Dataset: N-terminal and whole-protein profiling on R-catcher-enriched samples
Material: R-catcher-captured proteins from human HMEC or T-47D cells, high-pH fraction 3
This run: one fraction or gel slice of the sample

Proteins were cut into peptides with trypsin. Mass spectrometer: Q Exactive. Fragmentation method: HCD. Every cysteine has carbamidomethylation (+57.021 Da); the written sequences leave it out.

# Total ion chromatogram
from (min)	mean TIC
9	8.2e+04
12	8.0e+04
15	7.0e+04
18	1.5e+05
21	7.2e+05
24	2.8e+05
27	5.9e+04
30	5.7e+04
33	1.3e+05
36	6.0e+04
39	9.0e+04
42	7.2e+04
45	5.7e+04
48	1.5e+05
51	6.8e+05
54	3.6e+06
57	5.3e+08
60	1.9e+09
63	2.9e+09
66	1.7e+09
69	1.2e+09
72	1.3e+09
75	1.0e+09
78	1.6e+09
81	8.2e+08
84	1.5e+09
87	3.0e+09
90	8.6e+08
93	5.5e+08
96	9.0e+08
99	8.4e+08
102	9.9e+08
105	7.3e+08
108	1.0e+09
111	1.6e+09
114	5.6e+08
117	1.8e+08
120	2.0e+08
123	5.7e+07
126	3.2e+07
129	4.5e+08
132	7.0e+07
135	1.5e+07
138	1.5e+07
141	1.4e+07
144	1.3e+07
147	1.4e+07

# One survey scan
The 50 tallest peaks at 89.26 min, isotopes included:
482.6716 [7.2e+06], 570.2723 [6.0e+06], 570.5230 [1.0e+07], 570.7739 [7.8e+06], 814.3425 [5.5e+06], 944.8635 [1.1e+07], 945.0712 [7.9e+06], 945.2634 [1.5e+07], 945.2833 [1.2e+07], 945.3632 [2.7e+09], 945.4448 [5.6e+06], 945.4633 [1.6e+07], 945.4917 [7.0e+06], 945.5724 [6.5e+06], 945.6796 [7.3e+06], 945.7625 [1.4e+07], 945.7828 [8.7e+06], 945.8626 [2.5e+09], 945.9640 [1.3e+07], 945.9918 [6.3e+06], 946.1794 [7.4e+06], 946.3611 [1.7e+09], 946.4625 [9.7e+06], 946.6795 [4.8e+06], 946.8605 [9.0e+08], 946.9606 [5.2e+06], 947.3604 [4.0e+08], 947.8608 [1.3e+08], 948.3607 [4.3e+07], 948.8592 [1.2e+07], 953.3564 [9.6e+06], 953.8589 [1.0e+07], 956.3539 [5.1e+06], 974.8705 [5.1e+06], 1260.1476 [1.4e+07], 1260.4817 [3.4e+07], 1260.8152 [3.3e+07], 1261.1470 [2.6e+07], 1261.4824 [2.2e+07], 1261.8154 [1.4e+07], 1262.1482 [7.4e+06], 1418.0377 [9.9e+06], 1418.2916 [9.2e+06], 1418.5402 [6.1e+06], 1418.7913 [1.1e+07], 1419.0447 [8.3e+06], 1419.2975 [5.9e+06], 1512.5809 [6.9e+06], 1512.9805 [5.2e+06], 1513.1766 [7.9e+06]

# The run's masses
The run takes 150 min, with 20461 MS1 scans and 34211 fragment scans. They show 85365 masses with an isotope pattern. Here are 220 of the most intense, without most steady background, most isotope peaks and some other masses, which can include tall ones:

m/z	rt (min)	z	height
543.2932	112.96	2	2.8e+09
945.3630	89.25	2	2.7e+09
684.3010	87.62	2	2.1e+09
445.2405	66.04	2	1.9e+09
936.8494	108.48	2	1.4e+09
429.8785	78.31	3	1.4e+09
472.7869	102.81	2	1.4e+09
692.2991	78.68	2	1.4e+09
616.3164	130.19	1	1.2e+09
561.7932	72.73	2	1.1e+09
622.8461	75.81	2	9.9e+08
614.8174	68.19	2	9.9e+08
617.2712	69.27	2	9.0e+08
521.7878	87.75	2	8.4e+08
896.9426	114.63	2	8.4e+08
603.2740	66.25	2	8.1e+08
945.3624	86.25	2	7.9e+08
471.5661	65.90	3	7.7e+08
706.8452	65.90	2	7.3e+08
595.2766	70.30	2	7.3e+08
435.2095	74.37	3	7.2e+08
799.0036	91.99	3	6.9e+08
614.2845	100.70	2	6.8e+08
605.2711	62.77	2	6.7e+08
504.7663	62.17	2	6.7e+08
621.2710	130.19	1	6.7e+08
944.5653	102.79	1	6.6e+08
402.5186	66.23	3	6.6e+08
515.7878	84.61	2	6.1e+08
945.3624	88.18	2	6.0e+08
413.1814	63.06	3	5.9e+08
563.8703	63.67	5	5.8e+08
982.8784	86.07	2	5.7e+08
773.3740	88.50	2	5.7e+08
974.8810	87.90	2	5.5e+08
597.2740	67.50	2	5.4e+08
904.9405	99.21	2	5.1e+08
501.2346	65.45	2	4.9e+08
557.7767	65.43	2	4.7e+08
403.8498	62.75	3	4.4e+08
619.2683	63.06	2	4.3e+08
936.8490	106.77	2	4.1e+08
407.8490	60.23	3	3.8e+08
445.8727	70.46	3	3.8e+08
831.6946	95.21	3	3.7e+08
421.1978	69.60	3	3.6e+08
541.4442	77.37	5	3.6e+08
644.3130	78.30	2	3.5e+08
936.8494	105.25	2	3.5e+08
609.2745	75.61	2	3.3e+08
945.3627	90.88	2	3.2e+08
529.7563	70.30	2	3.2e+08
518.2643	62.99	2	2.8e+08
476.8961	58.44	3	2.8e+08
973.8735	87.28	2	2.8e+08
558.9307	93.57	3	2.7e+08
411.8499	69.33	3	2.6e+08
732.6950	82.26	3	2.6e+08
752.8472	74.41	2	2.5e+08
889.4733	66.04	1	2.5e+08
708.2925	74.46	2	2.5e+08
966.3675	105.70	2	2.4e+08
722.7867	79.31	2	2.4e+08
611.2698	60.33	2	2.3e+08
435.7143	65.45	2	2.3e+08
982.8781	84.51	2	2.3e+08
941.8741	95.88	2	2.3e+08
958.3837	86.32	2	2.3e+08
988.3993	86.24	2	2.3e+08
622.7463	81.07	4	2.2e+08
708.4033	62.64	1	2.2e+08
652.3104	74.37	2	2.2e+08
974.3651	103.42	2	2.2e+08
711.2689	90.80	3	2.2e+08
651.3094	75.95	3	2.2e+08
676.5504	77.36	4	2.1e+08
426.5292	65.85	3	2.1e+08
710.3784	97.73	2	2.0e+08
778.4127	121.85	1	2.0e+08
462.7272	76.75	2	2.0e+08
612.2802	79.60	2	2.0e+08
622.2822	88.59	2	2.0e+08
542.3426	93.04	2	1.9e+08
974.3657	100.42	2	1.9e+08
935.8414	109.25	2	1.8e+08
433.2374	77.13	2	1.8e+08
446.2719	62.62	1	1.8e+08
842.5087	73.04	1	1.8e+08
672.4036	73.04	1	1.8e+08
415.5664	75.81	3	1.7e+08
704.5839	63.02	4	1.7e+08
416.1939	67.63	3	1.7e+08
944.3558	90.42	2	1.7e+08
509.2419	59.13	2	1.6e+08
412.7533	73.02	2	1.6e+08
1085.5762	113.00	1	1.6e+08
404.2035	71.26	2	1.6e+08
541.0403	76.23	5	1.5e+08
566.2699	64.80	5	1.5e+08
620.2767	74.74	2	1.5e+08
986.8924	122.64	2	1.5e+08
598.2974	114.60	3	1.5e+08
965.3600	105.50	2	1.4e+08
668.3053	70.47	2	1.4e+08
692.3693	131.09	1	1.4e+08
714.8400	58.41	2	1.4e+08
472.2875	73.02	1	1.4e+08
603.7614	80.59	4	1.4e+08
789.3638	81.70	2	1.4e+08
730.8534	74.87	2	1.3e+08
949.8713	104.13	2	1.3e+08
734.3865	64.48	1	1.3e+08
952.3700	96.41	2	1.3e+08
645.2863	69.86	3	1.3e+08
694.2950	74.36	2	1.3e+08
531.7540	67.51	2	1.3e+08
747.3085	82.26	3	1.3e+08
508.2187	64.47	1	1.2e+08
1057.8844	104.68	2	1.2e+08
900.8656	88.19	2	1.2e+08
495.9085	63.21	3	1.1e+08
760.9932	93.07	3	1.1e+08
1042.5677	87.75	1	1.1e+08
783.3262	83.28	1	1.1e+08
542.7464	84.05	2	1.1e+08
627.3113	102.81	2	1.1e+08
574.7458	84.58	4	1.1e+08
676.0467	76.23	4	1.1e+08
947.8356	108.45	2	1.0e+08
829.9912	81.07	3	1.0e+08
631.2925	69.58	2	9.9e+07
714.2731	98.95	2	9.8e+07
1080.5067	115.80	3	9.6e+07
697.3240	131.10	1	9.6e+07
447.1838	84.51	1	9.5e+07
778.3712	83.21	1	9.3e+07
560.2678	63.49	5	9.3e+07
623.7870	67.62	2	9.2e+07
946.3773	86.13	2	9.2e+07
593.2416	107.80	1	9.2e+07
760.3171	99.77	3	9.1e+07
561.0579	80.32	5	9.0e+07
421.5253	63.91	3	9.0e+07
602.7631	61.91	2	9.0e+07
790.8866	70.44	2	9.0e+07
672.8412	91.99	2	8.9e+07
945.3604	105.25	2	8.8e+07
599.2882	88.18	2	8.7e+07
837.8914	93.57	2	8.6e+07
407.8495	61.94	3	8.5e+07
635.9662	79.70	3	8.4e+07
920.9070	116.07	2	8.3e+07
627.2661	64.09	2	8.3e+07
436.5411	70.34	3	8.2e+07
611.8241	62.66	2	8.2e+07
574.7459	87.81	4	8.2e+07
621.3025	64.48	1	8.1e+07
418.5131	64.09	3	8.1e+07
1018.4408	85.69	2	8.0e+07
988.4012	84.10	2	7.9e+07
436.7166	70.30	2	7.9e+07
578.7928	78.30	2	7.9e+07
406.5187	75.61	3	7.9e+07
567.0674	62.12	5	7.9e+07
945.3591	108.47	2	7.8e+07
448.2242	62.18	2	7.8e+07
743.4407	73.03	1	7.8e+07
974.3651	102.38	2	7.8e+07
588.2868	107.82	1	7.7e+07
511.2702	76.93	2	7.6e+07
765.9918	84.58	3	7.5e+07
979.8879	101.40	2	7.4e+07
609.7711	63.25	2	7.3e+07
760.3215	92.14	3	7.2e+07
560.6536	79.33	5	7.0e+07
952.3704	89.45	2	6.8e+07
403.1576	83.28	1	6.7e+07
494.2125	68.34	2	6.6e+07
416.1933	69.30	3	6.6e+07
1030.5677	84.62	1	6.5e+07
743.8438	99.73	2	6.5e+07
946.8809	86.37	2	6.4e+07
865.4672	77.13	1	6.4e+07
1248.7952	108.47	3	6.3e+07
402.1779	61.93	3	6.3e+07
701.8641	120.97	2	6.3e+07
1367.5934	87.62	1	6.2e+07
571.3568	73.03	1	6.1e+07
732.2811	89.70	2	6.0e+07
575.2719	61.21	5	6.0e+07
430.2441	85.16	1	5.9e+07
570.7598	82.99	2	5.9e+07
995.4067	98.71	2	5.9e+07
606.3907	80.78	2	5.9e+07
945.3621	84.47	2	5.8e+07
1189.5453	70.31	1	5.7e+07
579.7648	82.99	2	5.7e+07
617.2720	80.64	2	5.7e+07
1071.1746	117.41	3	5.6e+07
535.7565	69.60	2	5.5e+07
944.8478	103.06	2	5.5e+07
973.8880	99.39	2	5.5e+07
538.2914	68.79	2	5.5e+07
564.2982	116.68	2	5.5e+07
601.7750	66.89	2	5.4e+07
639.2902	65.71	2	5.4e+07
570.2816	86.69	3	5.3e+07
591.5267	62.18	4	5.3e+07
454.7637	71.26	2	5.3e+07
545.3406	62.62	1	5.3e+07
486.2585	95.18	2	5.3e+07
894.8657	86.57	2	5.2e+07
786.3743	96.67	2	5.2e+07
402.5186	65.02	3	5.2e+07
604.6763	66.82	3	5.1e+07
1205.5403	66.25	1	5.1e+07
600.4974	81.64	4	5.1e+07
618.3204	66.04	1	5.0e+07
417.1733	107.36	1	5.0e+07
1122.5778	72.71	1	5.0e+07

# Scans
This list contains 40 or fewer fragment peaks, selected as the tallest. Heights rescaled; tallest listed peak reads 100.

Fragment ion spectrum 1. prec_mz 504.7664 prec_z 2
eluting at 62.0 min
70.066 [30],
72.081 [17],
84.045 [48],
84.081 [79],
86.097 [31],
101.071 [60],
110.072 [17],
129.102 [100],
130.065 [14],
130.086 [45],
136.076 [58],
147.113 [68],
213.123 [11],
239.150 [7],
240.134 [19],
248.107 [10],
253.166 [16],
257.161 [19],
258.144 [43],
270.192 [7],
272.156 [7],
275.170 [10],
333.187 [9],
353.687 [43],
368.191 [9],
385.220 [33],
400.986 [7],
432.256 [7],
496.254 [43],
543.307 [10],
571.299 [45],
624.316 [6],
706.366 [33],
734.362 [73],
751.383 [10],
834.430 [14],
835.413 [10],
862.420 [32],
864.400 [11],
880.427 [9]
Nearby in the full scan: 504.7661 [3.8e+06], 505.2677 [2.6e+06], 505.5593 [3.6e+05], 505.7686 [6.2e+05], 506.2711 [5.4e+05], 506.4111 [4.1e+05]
Peak annotations:
147.113 y1
275.170 y2
624.316 y4
270.192 b2
385.220 b3
571.299 b4
734.362 b5
862.420 b6
129.102 y1-H2O
130.086 y1-NH3
257.161 y2-H2O
258.144 y2-NH3
253.166 b2-NH3
368.191 b3-NH3
543.307 a4
706.366 a5
834.430 a6
496.254 precursor-NH3++
84.045 Imm-Q-NH3
84.081 Imm-K-NH3
86.097 Imm-L/I
101.071 Imm-Q
136.076 Imm-Y
Plausible peptides: {"IRDWYQK": 0.99}
Protein: Keratin, type I cytoskeletal 19 (KRT19, P08727) (or a close relative)

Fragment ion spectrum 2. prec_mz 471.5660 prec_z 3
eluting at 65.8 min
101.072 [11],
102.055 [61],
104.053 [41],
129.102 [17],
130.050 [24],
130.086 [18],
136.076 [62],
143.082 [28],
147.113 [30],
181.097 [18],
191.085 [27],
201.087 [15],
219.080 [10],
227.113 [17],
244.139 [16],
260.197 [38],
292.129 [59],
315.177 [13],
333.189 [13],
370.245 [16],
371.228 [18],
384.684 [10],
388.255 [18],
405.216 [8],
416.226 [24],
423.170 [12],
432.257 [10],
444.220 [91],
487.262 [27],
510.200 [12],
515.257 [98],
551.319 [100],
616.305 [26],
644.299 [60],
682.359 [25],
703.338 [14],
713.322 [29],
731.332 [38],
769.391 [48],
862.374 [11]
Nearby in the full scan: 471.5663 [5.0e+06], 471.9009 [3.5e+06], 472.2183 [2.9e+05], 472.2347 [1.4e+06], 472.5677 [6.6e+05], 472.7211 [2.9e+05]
Peak annotations:
147.113 y1
260.197 y2
388.255 y3
551.319 y4
682.359 y5
769.391 y6
244.139 b2
315.177 b3
444.220 b4
515.257 b5
644.299 b6
731.332 b7
862.374 b8
129.102 y1-H2O
130.086 y1-NH3
370.245 y3-H2O
371.228 y3-NH3
227.113 b2-NH3
713.322 b7-H2O
416.226 a4
487.262 a5
616.305 a6
703.338 a7
191.085 internal-SM-CO
201.087 internal-AE
219.080 internal-SM
292.129 internal-YQ
405.216 internal-YQI
423.170 internal-MYQ
510.200 internal-SMYQ
101.072 Imm-Q
102.055 Imm-E
104.053 Imm-M
136.076 Imm-Y
Plausible peptides: {"SRAEAESMYQIK": 0.99}
Protein: Keratin, type II cytoskeletal 8 (KRT8, P05787) (or a close relative)

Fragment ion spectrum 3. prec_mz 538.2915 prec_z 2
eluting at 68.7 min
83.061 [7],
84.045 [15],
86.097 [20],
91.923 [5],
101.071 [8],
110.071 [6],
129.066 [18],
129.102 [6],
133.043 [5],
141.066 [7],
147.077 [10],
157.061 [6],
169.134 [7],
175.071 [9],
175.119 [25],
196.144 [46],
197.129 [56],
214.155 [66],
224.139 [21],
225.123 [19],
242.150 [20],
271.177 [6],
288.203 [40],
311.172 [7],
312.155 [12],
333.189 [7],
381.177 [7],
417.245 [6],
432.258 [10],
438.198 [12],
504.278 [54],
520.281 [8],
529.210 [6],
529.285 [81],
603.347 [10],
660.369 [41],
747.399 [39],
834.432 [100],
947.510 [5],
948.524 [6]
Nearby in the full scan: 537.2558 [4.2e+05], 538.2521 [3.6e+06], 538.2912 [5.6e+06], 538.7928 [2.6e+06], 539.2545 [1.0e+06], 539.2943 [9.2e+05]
Peak annotations:
175.119 y1
288.203 y2
417.245 y3
504.278 y4
603.347 y5
660.369 y6
747.399 y7
834.432 y8
947.510 y9
242.150 b2
271.177 y2-NH3
224.139 b2-H2O
225.123 b2-NH3
311.172 b3-H2O
312.155 b3-NH3
101.071 a1
214.155 a2
529.285 precursor-H2O++
147.077 internal-SS-CO
157.061 internal-SS-H2O
175.071 internal-SS
84.045 Imm-E-H2O
86.097 Imm-L/I
Plausible peptides: {"QLSSGVSEIR": 0.99}
Protein: Heat shock protein beta-1 (HSPB1, P04792)

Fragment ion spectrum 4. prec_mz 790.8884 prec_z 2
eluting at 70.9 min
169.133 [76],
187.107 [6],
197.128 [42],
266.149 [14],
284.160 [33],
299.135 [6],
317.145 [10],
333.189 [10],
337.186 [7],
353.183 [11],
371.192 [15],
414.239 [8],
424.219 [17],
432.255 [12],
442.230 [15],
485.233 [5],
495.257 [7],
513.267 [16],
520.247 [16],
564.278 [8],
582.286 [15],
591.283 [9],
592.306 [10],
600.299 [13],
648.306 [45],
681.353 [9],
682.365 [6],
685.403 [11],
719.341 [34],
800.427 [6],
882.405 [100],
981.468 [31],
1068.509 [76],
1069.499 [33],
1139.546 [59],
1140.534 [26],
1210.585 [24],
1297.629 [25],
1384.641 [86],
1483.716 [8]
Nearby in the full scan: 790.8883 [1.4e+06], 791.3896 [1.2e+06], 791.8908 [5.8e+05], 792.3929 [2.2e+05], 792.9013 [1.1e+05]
Peak annotations:
520.247 y6
591.283 y7
648.306 y8
719.341 y9
882.405 y10
981.468 y11
1068.509 y12
1139.546 y13
1210.585 y14
1297.629 y15
1384.641 y16
1483.716 y17
197.128 b2
284.160 b3
371.192 b4
442.230 b5
513.267 b6
600.299 b7
266.149 b3-H2O
353.183 b4-H2O
424.219 b5-H2O
495.257 b6-H2O
582.286 b7-H2O
681.353 b8-H2O
169.133 a2
187.107 internal-VS
317.145 internal-SSAA
Plausible peptides: {"PVSSAASVYAGAGGSGSR": 0.99}
Protein: Keratin, type I cytoskeletal 18 (KRT18, P05783) (or a close relative)

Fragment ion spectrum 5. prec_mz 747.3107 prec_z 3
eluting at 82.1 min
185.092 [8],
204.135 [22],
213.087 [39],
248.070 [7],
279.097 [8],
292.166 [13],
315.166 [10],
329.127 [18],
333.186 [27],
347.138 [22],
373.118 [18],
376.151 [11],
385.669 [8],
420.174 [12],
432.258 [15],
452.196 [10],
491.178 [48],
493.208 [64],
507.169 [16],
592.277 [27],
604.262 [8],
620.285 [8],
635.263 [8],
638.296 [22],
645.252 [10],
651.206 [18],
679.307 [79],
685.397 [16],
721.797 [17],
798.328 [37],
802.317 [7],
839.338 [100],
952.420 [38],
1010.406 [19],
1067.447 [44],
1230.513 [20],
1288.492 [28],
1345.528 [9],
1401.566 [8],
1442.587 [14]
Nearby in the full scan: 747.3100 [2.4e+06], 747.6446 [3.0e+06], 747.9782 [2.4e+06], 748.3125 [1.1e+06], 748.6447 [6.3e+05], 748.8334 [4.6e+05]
Peak annotations:
204.135 y2
493.208 y4
592.277 y5
679.307 y6
839.338 y7
420.174 y7++
952.420 y8
1067.447 y9
1230.513 y10
1345.528 y11
1442.587 y12
721.797 y12++
292.166 b2
452.196 b3
638.296 b5
798.328 b6
1010.406 b8
1288.492 b10
1401.566 b11
315.166 y3-H2O
620.285 b5-H2O
185.092 internal-PD-CO
213.087 internal-PD
248.070 internal-CS
279.097 internal-DY
329.127 internal-CSV-H2O
347.138 internal-CSV
373.118 internal-CPD
376.151 internal-PDY
491.178 internal-PDYD
507.169 internal-CSVC
604.262 internal-PDYDL
Plausible peptides: {"YKCSVCPDYDLCSVCEGK": 0.99}
Protein: Sequestosome-1 (SQSTM1, Q13501)

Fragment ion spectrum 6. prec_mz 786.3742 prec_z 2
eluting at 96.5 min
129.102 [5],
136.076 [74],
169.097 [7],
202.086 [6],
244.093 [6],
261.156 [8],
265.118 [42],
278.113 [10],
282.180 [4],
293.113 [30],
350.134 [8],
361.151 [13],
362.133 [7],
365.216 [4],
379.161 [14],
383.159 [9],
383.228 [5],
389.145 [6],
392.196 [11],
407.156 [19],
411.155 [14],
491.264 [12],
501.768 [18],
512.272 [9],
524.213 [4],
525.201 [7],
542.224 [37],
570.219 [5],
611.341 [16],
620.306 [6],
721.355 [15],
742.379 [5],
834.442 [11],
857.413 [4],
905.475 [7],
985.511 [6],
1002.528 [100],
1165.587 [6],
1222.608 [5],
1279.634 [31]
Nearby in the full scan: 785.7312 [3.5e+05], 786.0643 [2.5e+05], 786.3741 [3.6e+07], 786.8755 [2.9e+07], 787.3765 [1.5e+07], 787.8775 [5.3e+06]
Peak annotations:
261.156 y2
392.196 y3
491.264 y4
620.306 y5
721.355 y6
834.442 y7
905.475 y8
1002.528 y9
501.768 y9++
1165.587 y10
1222.608 y11
1279.634 y12
293.113 b2
350.134 b3
407.156 b4
570.219 b5
129.102 y1-H2O
389.145 b4-H2O
265.118 a2
379.161 a4
542.224 a5
169.097 internal-PA
244.093 internal-EGG
278.113 internal-GGY
282.180 internal-PAL
383.228 internal-PALT
512.272 internal-PALTE
611.341 internal-PALTEV
136.076 Imm-Y
Plausible peptides: {"YEGGYPALTEVMNK": 0.99}
Protein: Protein NipSnap homolog 2 (NIPSNAP2, O75323)

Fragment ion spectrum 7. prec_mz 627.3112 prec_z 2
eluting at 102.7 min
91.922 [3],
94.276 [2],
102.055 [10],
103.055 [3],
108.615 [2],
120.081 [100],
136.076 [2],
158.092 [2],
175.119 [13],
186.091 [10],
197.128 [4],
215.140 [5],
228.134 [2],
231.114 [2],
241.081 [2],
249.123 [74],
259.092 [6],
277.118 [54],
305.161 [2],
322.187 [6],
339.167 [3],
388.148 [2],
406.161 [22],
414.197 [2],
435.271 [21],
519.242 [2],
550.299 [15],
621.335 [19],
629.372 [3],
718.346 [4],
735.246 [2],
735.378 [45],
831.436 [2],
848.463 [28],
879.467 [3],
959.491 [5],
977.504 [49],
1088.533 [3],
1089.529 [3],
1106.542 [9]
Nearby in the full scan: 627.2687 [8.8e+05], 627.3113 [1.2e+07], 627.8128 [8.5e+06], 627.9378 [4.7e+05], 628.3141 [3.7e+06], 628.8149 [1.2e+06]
Peak annotations:
175.119 y1
322.187 y2
435.271 y3
550.299 y4
621.335 y5
735.378 y6
848.463 y7
977.504 y8
1106.542 y9
277.118 b2
406.161 b3
519.242 b4
158.092 y1-NH3
305.161 y2-NH3
718.346 y6-NH3
831.436 y7-NH3
959.491 y8-H2O
1088.533 y9-H2O
1089.529 y9-NH3
388.148 b3-H2O
249.123 a2
228.134 internal-LN
241.081 internal-EE-H2O
259.092 internal-EE
414.197 internal-LNAD
102.055 Imm-E
120.081 Imm-F
Plausible peptides: {"FEELNADLFR": 0.99}
Protein: Heat shock cognate 71 kDa protein (HSPA8, P11142) (or a close relative)

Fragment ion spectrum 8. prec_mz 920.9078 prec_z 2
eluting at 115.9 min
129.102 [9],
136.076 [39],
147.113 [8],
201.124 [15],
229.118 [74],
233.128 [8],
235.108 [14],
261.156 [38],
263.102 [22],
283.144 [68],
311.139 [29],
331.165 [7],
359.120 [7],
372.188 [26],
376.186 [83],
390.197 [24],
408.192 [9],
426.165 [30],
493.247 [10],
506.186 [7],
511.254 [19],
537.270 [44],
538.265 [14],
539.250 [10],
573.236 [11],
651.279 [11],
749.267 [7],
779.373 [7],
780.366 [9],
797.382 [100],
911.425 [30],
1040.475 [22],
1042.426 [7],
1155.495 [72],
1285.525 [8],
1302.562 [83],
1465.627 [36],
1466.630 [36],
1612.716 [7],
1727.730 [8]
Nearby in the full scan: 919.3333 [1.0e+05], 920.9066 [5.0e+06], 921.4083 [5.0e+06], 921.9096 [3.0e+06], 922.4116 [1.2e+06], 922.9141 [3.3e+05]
Peak annotations:
147.113 y1
261.156 y2
390.197 y3
537.270 y4
797.382 y6
911.425 y7
1040.475 y8
1155.495 y9
1302.562 y10
1465.627 y11
1727.730 y13
229.118 b2
376.186 b3
539.250 b4
129.102 y1-H2O
372.188 y3-H2O
779.373 y6-H2O
1285.525 y10-NH3
201.124 a2
511.254 a4
235.108 internal-DF-CO
263.102 internal-DF
283.144 internal-FY-CO
311.139 internal-FY
359.120 internal-DEN
408.192 internal-PYF
426.165 internal-DFY
506.186 internal-FDEN
573.236 internal-DFYF
651.279 internal-PYFEN
136.076 Imm-Y
1466.630 y11 isotope
Plausible peptides: {"IDFYFDENPYFENK": 0.99}
Protein: Protein SET (SET, Q01105) (or a close relative)

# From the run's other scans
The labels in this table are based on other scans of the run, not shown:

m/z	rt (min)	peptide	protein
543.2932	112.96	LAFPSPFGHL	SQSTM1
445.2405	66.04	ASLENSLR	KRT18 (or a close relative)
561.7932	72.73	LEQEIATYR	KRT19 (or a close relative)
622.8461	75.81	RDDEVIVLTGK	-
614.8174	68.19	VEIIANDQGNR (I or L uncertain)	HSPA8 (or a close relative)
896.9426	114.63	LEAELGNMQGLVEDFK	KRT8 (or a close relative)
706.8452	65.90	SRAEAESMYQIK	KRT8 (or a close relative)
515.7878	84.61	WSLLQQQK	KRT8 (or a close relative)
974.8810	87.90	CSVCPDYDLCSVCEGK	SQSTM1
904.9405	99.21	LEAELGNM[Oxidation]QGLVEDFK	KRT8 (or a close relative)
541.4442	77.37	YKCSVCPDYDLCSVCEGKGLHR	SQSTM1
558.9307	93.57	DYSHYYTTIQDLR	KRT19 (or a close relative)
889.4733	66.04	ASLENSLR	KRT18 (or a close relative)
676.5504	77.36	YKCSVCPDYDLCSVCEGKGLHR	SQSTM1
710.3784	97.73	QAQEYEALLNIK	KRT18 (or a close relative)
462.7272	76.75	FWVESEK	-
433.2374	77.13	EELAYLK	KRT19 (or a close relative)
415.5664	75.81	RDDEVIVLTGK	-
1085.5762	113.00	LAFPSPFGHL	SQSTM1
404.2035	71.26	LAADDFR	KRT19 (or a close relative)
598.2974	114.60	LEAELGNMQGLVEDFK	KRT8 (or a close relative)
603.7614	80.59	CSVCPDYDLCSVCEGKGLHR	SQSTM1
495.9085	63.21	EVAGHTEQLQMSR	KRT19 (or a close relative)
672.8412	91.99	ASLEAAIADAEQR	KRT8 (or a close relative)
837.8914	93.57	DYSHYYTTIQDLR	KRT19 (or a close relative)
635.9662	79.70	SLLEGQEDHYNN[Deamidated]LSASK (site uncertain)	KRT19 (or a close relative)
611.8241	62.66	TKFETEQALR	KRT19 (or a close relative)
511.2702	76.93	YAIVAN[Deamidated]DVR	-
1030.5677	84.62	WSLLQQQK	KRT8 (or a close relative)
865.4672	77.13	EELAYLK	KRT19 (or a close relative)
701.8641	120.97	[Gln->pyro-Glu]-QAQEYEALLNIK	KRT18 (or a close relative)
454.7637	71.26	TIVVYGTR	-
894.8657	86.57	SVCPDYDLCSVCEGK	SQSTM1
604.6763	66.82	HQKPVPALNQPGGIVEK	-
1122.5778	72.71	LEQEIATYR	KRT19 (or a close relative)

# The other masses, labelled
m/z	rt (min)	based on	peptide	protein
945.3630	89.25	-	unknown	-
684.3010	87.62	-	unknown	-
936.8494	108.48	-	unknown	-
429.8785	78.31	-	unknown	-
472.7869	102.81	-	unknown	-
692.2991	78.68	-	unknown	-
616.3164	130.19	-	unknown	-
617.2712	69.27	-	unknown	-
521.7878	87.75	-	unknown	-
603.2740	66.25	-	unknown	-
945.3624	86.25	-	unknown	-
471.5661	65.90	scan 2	SRAEAESMYQIK	KRT8 (or a close relative)
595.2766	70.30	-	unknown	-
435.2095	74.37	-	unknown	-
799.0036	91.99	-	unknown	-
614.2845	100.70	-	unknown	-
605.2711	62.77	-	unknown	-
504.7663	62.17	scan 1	IRDWYQK	KRT19 (or a close relative)
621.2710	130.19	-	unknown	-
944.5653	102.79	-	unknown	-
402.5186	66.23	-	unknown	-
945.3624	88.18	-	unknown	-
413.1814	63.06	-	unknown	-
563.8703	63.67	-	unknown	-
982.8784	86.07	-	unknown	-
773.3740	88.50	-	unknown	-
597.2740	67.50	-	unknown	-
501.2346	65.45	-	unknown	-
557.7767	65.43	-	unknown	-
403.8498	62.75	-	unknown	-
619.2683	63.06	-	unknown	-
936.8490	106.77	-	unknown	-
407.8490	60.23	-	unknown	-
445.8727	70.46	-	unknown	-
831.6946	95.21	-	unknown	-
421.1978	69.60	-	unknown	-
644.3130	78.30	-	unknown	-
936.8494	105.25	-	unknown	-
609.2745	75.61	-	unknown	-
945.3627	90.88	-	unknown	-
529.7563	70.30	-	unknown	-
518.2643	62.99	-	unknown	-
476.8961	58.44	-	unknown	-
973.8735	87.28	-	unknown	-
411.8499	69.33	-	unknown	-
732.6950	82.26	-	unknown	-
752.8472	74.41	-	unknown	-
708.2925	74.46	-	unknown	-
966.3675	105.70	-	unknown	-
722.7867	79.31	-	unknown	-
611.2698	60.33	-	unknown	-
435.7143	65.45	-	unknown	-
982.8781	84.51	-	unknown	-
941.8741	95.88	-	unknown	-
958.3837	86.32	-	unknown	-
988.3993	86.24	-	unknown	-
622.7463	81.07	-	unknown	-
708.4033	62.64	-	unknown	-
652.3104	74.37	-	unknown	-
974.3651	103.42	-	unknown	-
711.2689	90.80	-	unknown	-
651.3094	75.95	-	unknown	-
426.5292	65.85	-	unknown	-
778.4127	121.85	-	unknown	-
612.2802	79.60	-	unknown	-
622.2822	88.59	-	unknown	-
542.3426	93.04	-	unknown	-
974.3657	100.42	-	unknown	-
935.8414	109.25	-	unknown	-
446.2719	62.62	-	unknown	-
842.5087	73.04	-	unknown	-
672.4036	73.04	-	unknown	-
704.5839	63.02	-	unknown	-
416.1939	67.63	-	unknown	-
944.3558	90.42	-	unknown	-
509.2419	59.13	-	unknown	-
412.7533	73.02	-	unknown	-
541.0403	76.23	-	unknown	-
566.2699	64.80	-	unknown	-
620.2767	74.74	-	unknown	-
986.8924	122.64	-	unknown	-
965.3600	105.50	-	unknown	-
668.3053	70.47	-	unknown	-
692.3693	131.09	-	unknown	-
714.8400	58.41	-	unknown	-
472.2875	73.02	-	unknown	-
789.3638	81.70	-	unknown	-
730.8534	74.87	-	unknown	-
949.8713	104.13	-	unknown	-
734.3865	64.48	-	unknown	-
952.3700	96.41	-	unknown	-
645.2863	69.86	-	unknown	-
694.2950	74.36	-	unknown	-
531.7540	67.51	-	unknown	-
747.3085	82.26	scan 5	YKCSVCPDYDLCSVCEGK	SQSTM1
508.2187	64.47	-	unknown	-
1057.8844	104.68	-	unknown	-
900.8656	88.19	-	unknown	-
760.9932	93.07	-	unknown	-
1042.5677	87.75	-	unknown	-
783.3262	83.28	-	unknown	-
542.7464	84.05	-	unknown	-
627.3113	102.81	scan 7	FEELNADLFR	HSPA8 (or a close relative)
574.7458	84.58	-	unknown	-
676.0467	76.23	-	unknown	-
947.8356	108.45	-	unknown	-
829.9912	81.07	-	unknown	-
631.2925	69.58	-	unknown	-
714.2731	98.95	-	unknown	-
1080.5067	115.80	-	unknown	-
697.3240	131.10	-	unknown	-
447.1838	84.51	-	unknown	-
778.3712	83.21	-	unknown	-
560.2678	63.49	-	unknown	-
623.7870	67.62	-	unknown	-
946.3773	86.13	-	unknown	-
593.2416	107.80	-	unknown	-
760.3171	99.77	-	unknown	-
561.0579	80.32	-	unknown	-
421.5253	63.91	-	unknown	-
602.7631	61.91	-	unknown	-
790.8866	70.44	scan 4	PVSSAASVYAGAGGSGSR	KRT18 (or a close relative)
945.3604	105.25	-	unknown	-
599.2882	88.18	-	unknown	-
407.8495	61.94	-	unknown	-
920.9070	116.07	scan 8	IDFYFDENPYFENK	SET (or a close relative)
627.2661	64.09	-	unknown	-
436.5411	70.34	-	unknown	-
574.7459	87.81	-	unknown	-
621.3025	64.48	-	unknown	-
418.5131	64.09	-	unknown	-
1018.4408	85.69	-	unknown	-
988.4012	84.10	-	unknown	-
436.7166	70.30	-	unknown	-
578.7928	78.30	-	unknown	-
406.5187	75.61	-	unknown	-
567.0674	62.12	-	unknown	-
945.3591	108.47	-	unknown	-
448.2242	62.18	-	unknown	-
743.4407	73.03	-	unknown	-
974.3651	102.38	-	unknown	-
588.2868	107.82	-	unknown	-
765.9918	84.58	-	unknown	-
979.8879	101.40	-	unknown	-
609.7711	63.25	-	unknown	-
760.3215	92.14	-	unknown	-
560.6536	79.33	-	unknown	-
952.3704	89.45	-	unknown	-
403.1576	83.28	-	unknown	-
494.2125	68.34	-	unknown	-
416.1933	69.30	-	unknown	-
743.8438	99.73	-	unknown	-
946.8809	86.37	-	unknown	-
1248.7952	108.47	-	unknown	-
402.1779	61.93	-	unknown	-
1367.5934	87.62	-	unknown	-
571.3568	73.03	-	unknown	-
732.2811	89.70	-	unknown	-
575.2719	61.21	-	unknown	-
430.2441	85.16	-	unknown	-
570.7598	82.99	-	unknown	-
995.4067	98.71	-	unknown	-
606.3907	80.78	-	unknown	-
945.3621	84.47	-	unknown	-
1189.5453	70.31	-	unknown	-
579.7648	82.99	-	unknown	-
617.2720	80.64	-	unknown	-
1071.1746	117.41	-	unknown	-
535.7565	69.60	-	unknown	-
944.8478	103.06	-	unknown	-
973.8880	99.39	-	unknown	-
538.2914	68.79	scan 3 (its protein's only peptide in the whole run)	QLSSGVSEIR	HSPB1 (rests on one peptide)
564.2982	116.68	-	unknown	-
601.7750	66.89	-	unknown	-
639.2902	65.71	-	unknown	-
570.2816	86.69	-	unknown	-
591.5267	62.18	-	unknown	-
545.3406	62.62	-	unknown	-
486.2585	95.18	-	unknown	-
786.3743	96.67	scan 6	YEGGYPALTEVMNK	NIPSNAP2
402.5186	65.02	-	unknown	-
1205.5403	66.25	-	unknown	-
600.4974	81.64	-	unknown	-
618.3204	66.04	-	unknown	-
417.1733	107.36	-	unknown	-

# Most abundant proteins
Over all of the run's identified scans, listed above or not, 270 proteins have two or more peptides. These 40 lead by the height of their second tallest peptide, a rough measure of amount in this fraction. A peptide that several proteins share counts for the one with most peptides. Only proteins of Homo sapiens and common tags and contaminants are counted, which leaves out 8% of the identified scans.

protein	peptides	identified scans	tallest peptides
Keratin, type II cytoskeletal 8 (KRT8, P05787)	33	126	8.4e+08 7.7e+08 6.1e+08
Keratin, type I cytoskeletal 19 (KRT19, P08727)	29	56	1.1e+09 6.7e+08 2.7e+08
Sequestosome-1 (SQSTM1, Q13501)	19	130	2.8e+09 5.5e+08 3.6e+08
Keratin, type I cytoskeletal 18 (KRT18, P05783)	21	38	1.9e+09 2.0e+08 9.0e+07
Heat shock cognate 71 kDa protein (HSPA8, P11142)	21	33	9.9e+08 1.1e+08 2.1e+07
Acetyl-CoA carboxylase 1 (ACACA, Q13085)	13	16	4.3e+07 3.7e+07 1.9e+07
Delta-1-pyrroline-5-carboxylate dehydrogenase, mitochondrial (ALDH4A1, P30038)	4	6	3.6e+07 3.5e+07 6.3e+06
2-oxoadipate dehydrogenase complex component E1 (DHTKD1, Q96HY7)	5	6	3.0e+07 3.0e+07 4.8e+06
Heat shock 70 kDa protein 1A (HSPA1A, P0DMV8)	12	16	5.6e+07 2.7e+07 1.4e+07
Trypsin (P00761, Sus scrofa), a common contaminant	4	12	2.1e+09 2.6e+07 2.6e+06
Keratin, type II cytoskeletal 7 (KRT7, P08729)	5	6	2.7e+07 2.2e+07 1.8e+07
Glutamate dehydrogenase 1, mitochondrial (GLUD1, P00367)	8	14	4.8e+07 1.9e+07 1.6e+07
Endoplasmic reticulum chaperone BiP (HSPA5, P11021)	5	14	4.8e+07 1.9e+07 7.5e+06
Serine/threonine-protein phosphatase PGAM5, mitochondrial (PGAM5, Q96HS1)	2	4	3.1e+07 1.8e+07
Protein NipSnap homolog 3A (NIPSNAP3A, Q9UFN0)	5	10	3.9e+07 1.6e+07 1.5e+06
Peroxiredoxin-1 (PRDX1, Q06830)	2	3	4.4e+07 1.4e+07
Anterior gradient protein 2 homolog (AGR2, O95994)	3	11	2.2e+07 1.3e+07 8.2e+06
Methylcrotonoyl-CoA carboxylase beta chain, mitochondrial (MCCC2, Q9HCC0)	8	10	3.1e+07 1.1e+07 7.4e+06
Tubulin alpha-1A chain (TUBA1A, Q71U36) (or a close relative)	7	8	2.5e+07 1.1e+07 8.3e+06
Keratin, type II cytoskeletal 1 (KRT1, P04264), a common contaminant	5	6	1.9e+07 1.1e+07 5.2e+06
Heat shock 70 kDa protein 6 (HSPA6, P17066)	3	6	1.2e+07 1.1e+07 5.7e+06
Heat shock protein HSP 90-beta (HSP90AB1, P08238)	4	5	1.0e+07 9.6e+06 4.6e+06
Thioredoxin domain-containing protein 5 (TXNDC5, Q8NBS9)	2	3	1.5e+07 9.0e+06
Pre-mRNA-processing factor 19 (PRPF19, Q9UMS4)	3	3	1.9e+07 8.9e+06 3.0e+05
Heterogeneous nuclear ribonucleoprotein L (HNRNPL, P14866)	2	2	1.6e+07 8.8e+06
Small ribosomal subunit protein uS2m (MRPS2, Q9Y399)	3	3	1.1e+07 8.6e+06 2.7e+06
Transferrin receptor protein 1 (TFRC, P02786)	4	6	8.7e+06 8.4e+06 8.3e+06
Keratin, type II cytoskeletal 2 epidermal (KRT2, P35908), a common contaminant	4	4	1.6e+07 7.5e+06 4.1e+06
Very long-chain specific acyl-CoA dehydrogenase, mitochondrial (ACADVL, P49748)	2	2	7.5e+06 7.3e+06
Small ribosomal subunit protein mS29 (DAP3, P51398)	3	3	1.3e+07 7.1e+06 3.7e+05
Protein phosphatase 1 regulatory subunit 12A (PPP1R12A, O14974)	3	3	1.0e+07 7.0e+06 2.6e+06
Coatomer subunit gamma-1 (COPG1, Q9Y678)	5	5	8.1e+06 6.9e+06 6.3e+06
Elongation factor 1-alpha 1 (EEF1A1, P68104) (or a close relative)	2	3	7.9e+06 6.6e+06
Desmoplakin (DSP, P15924)	6	6	7.2e+06 5.8e+06 2.6e+06
Alpha-aminoadipic semialdehyde dehydrogenase (ALDH7A1, P49419)	2	3	7.4e+06 5.7e+06
Endoplasmic reticulum resident protein 44 (ERP44, Q9BS26)	4	5	8.6e+06 5.6e+06 3.1e+06
Four and a half LIM domains protein 2 (FHL2, Q14192)	2	2	7.8e+06 5.6e+06
Large ribosomal subunit protein uL15m (MRPL15, Q9P015)	3	4	5.6e+06 5.2e+06 3.1e+06
YTH domain-containing family protein 3 (YTHDF3, Q7Z739)	3	4	9.4e+06 4.9e+06 2.1e+06
Tubulin beta-4B chain (TUBB4B, P68371) (or a close relative)	9	18	6.7e+06 4.8e+06 4.1e+06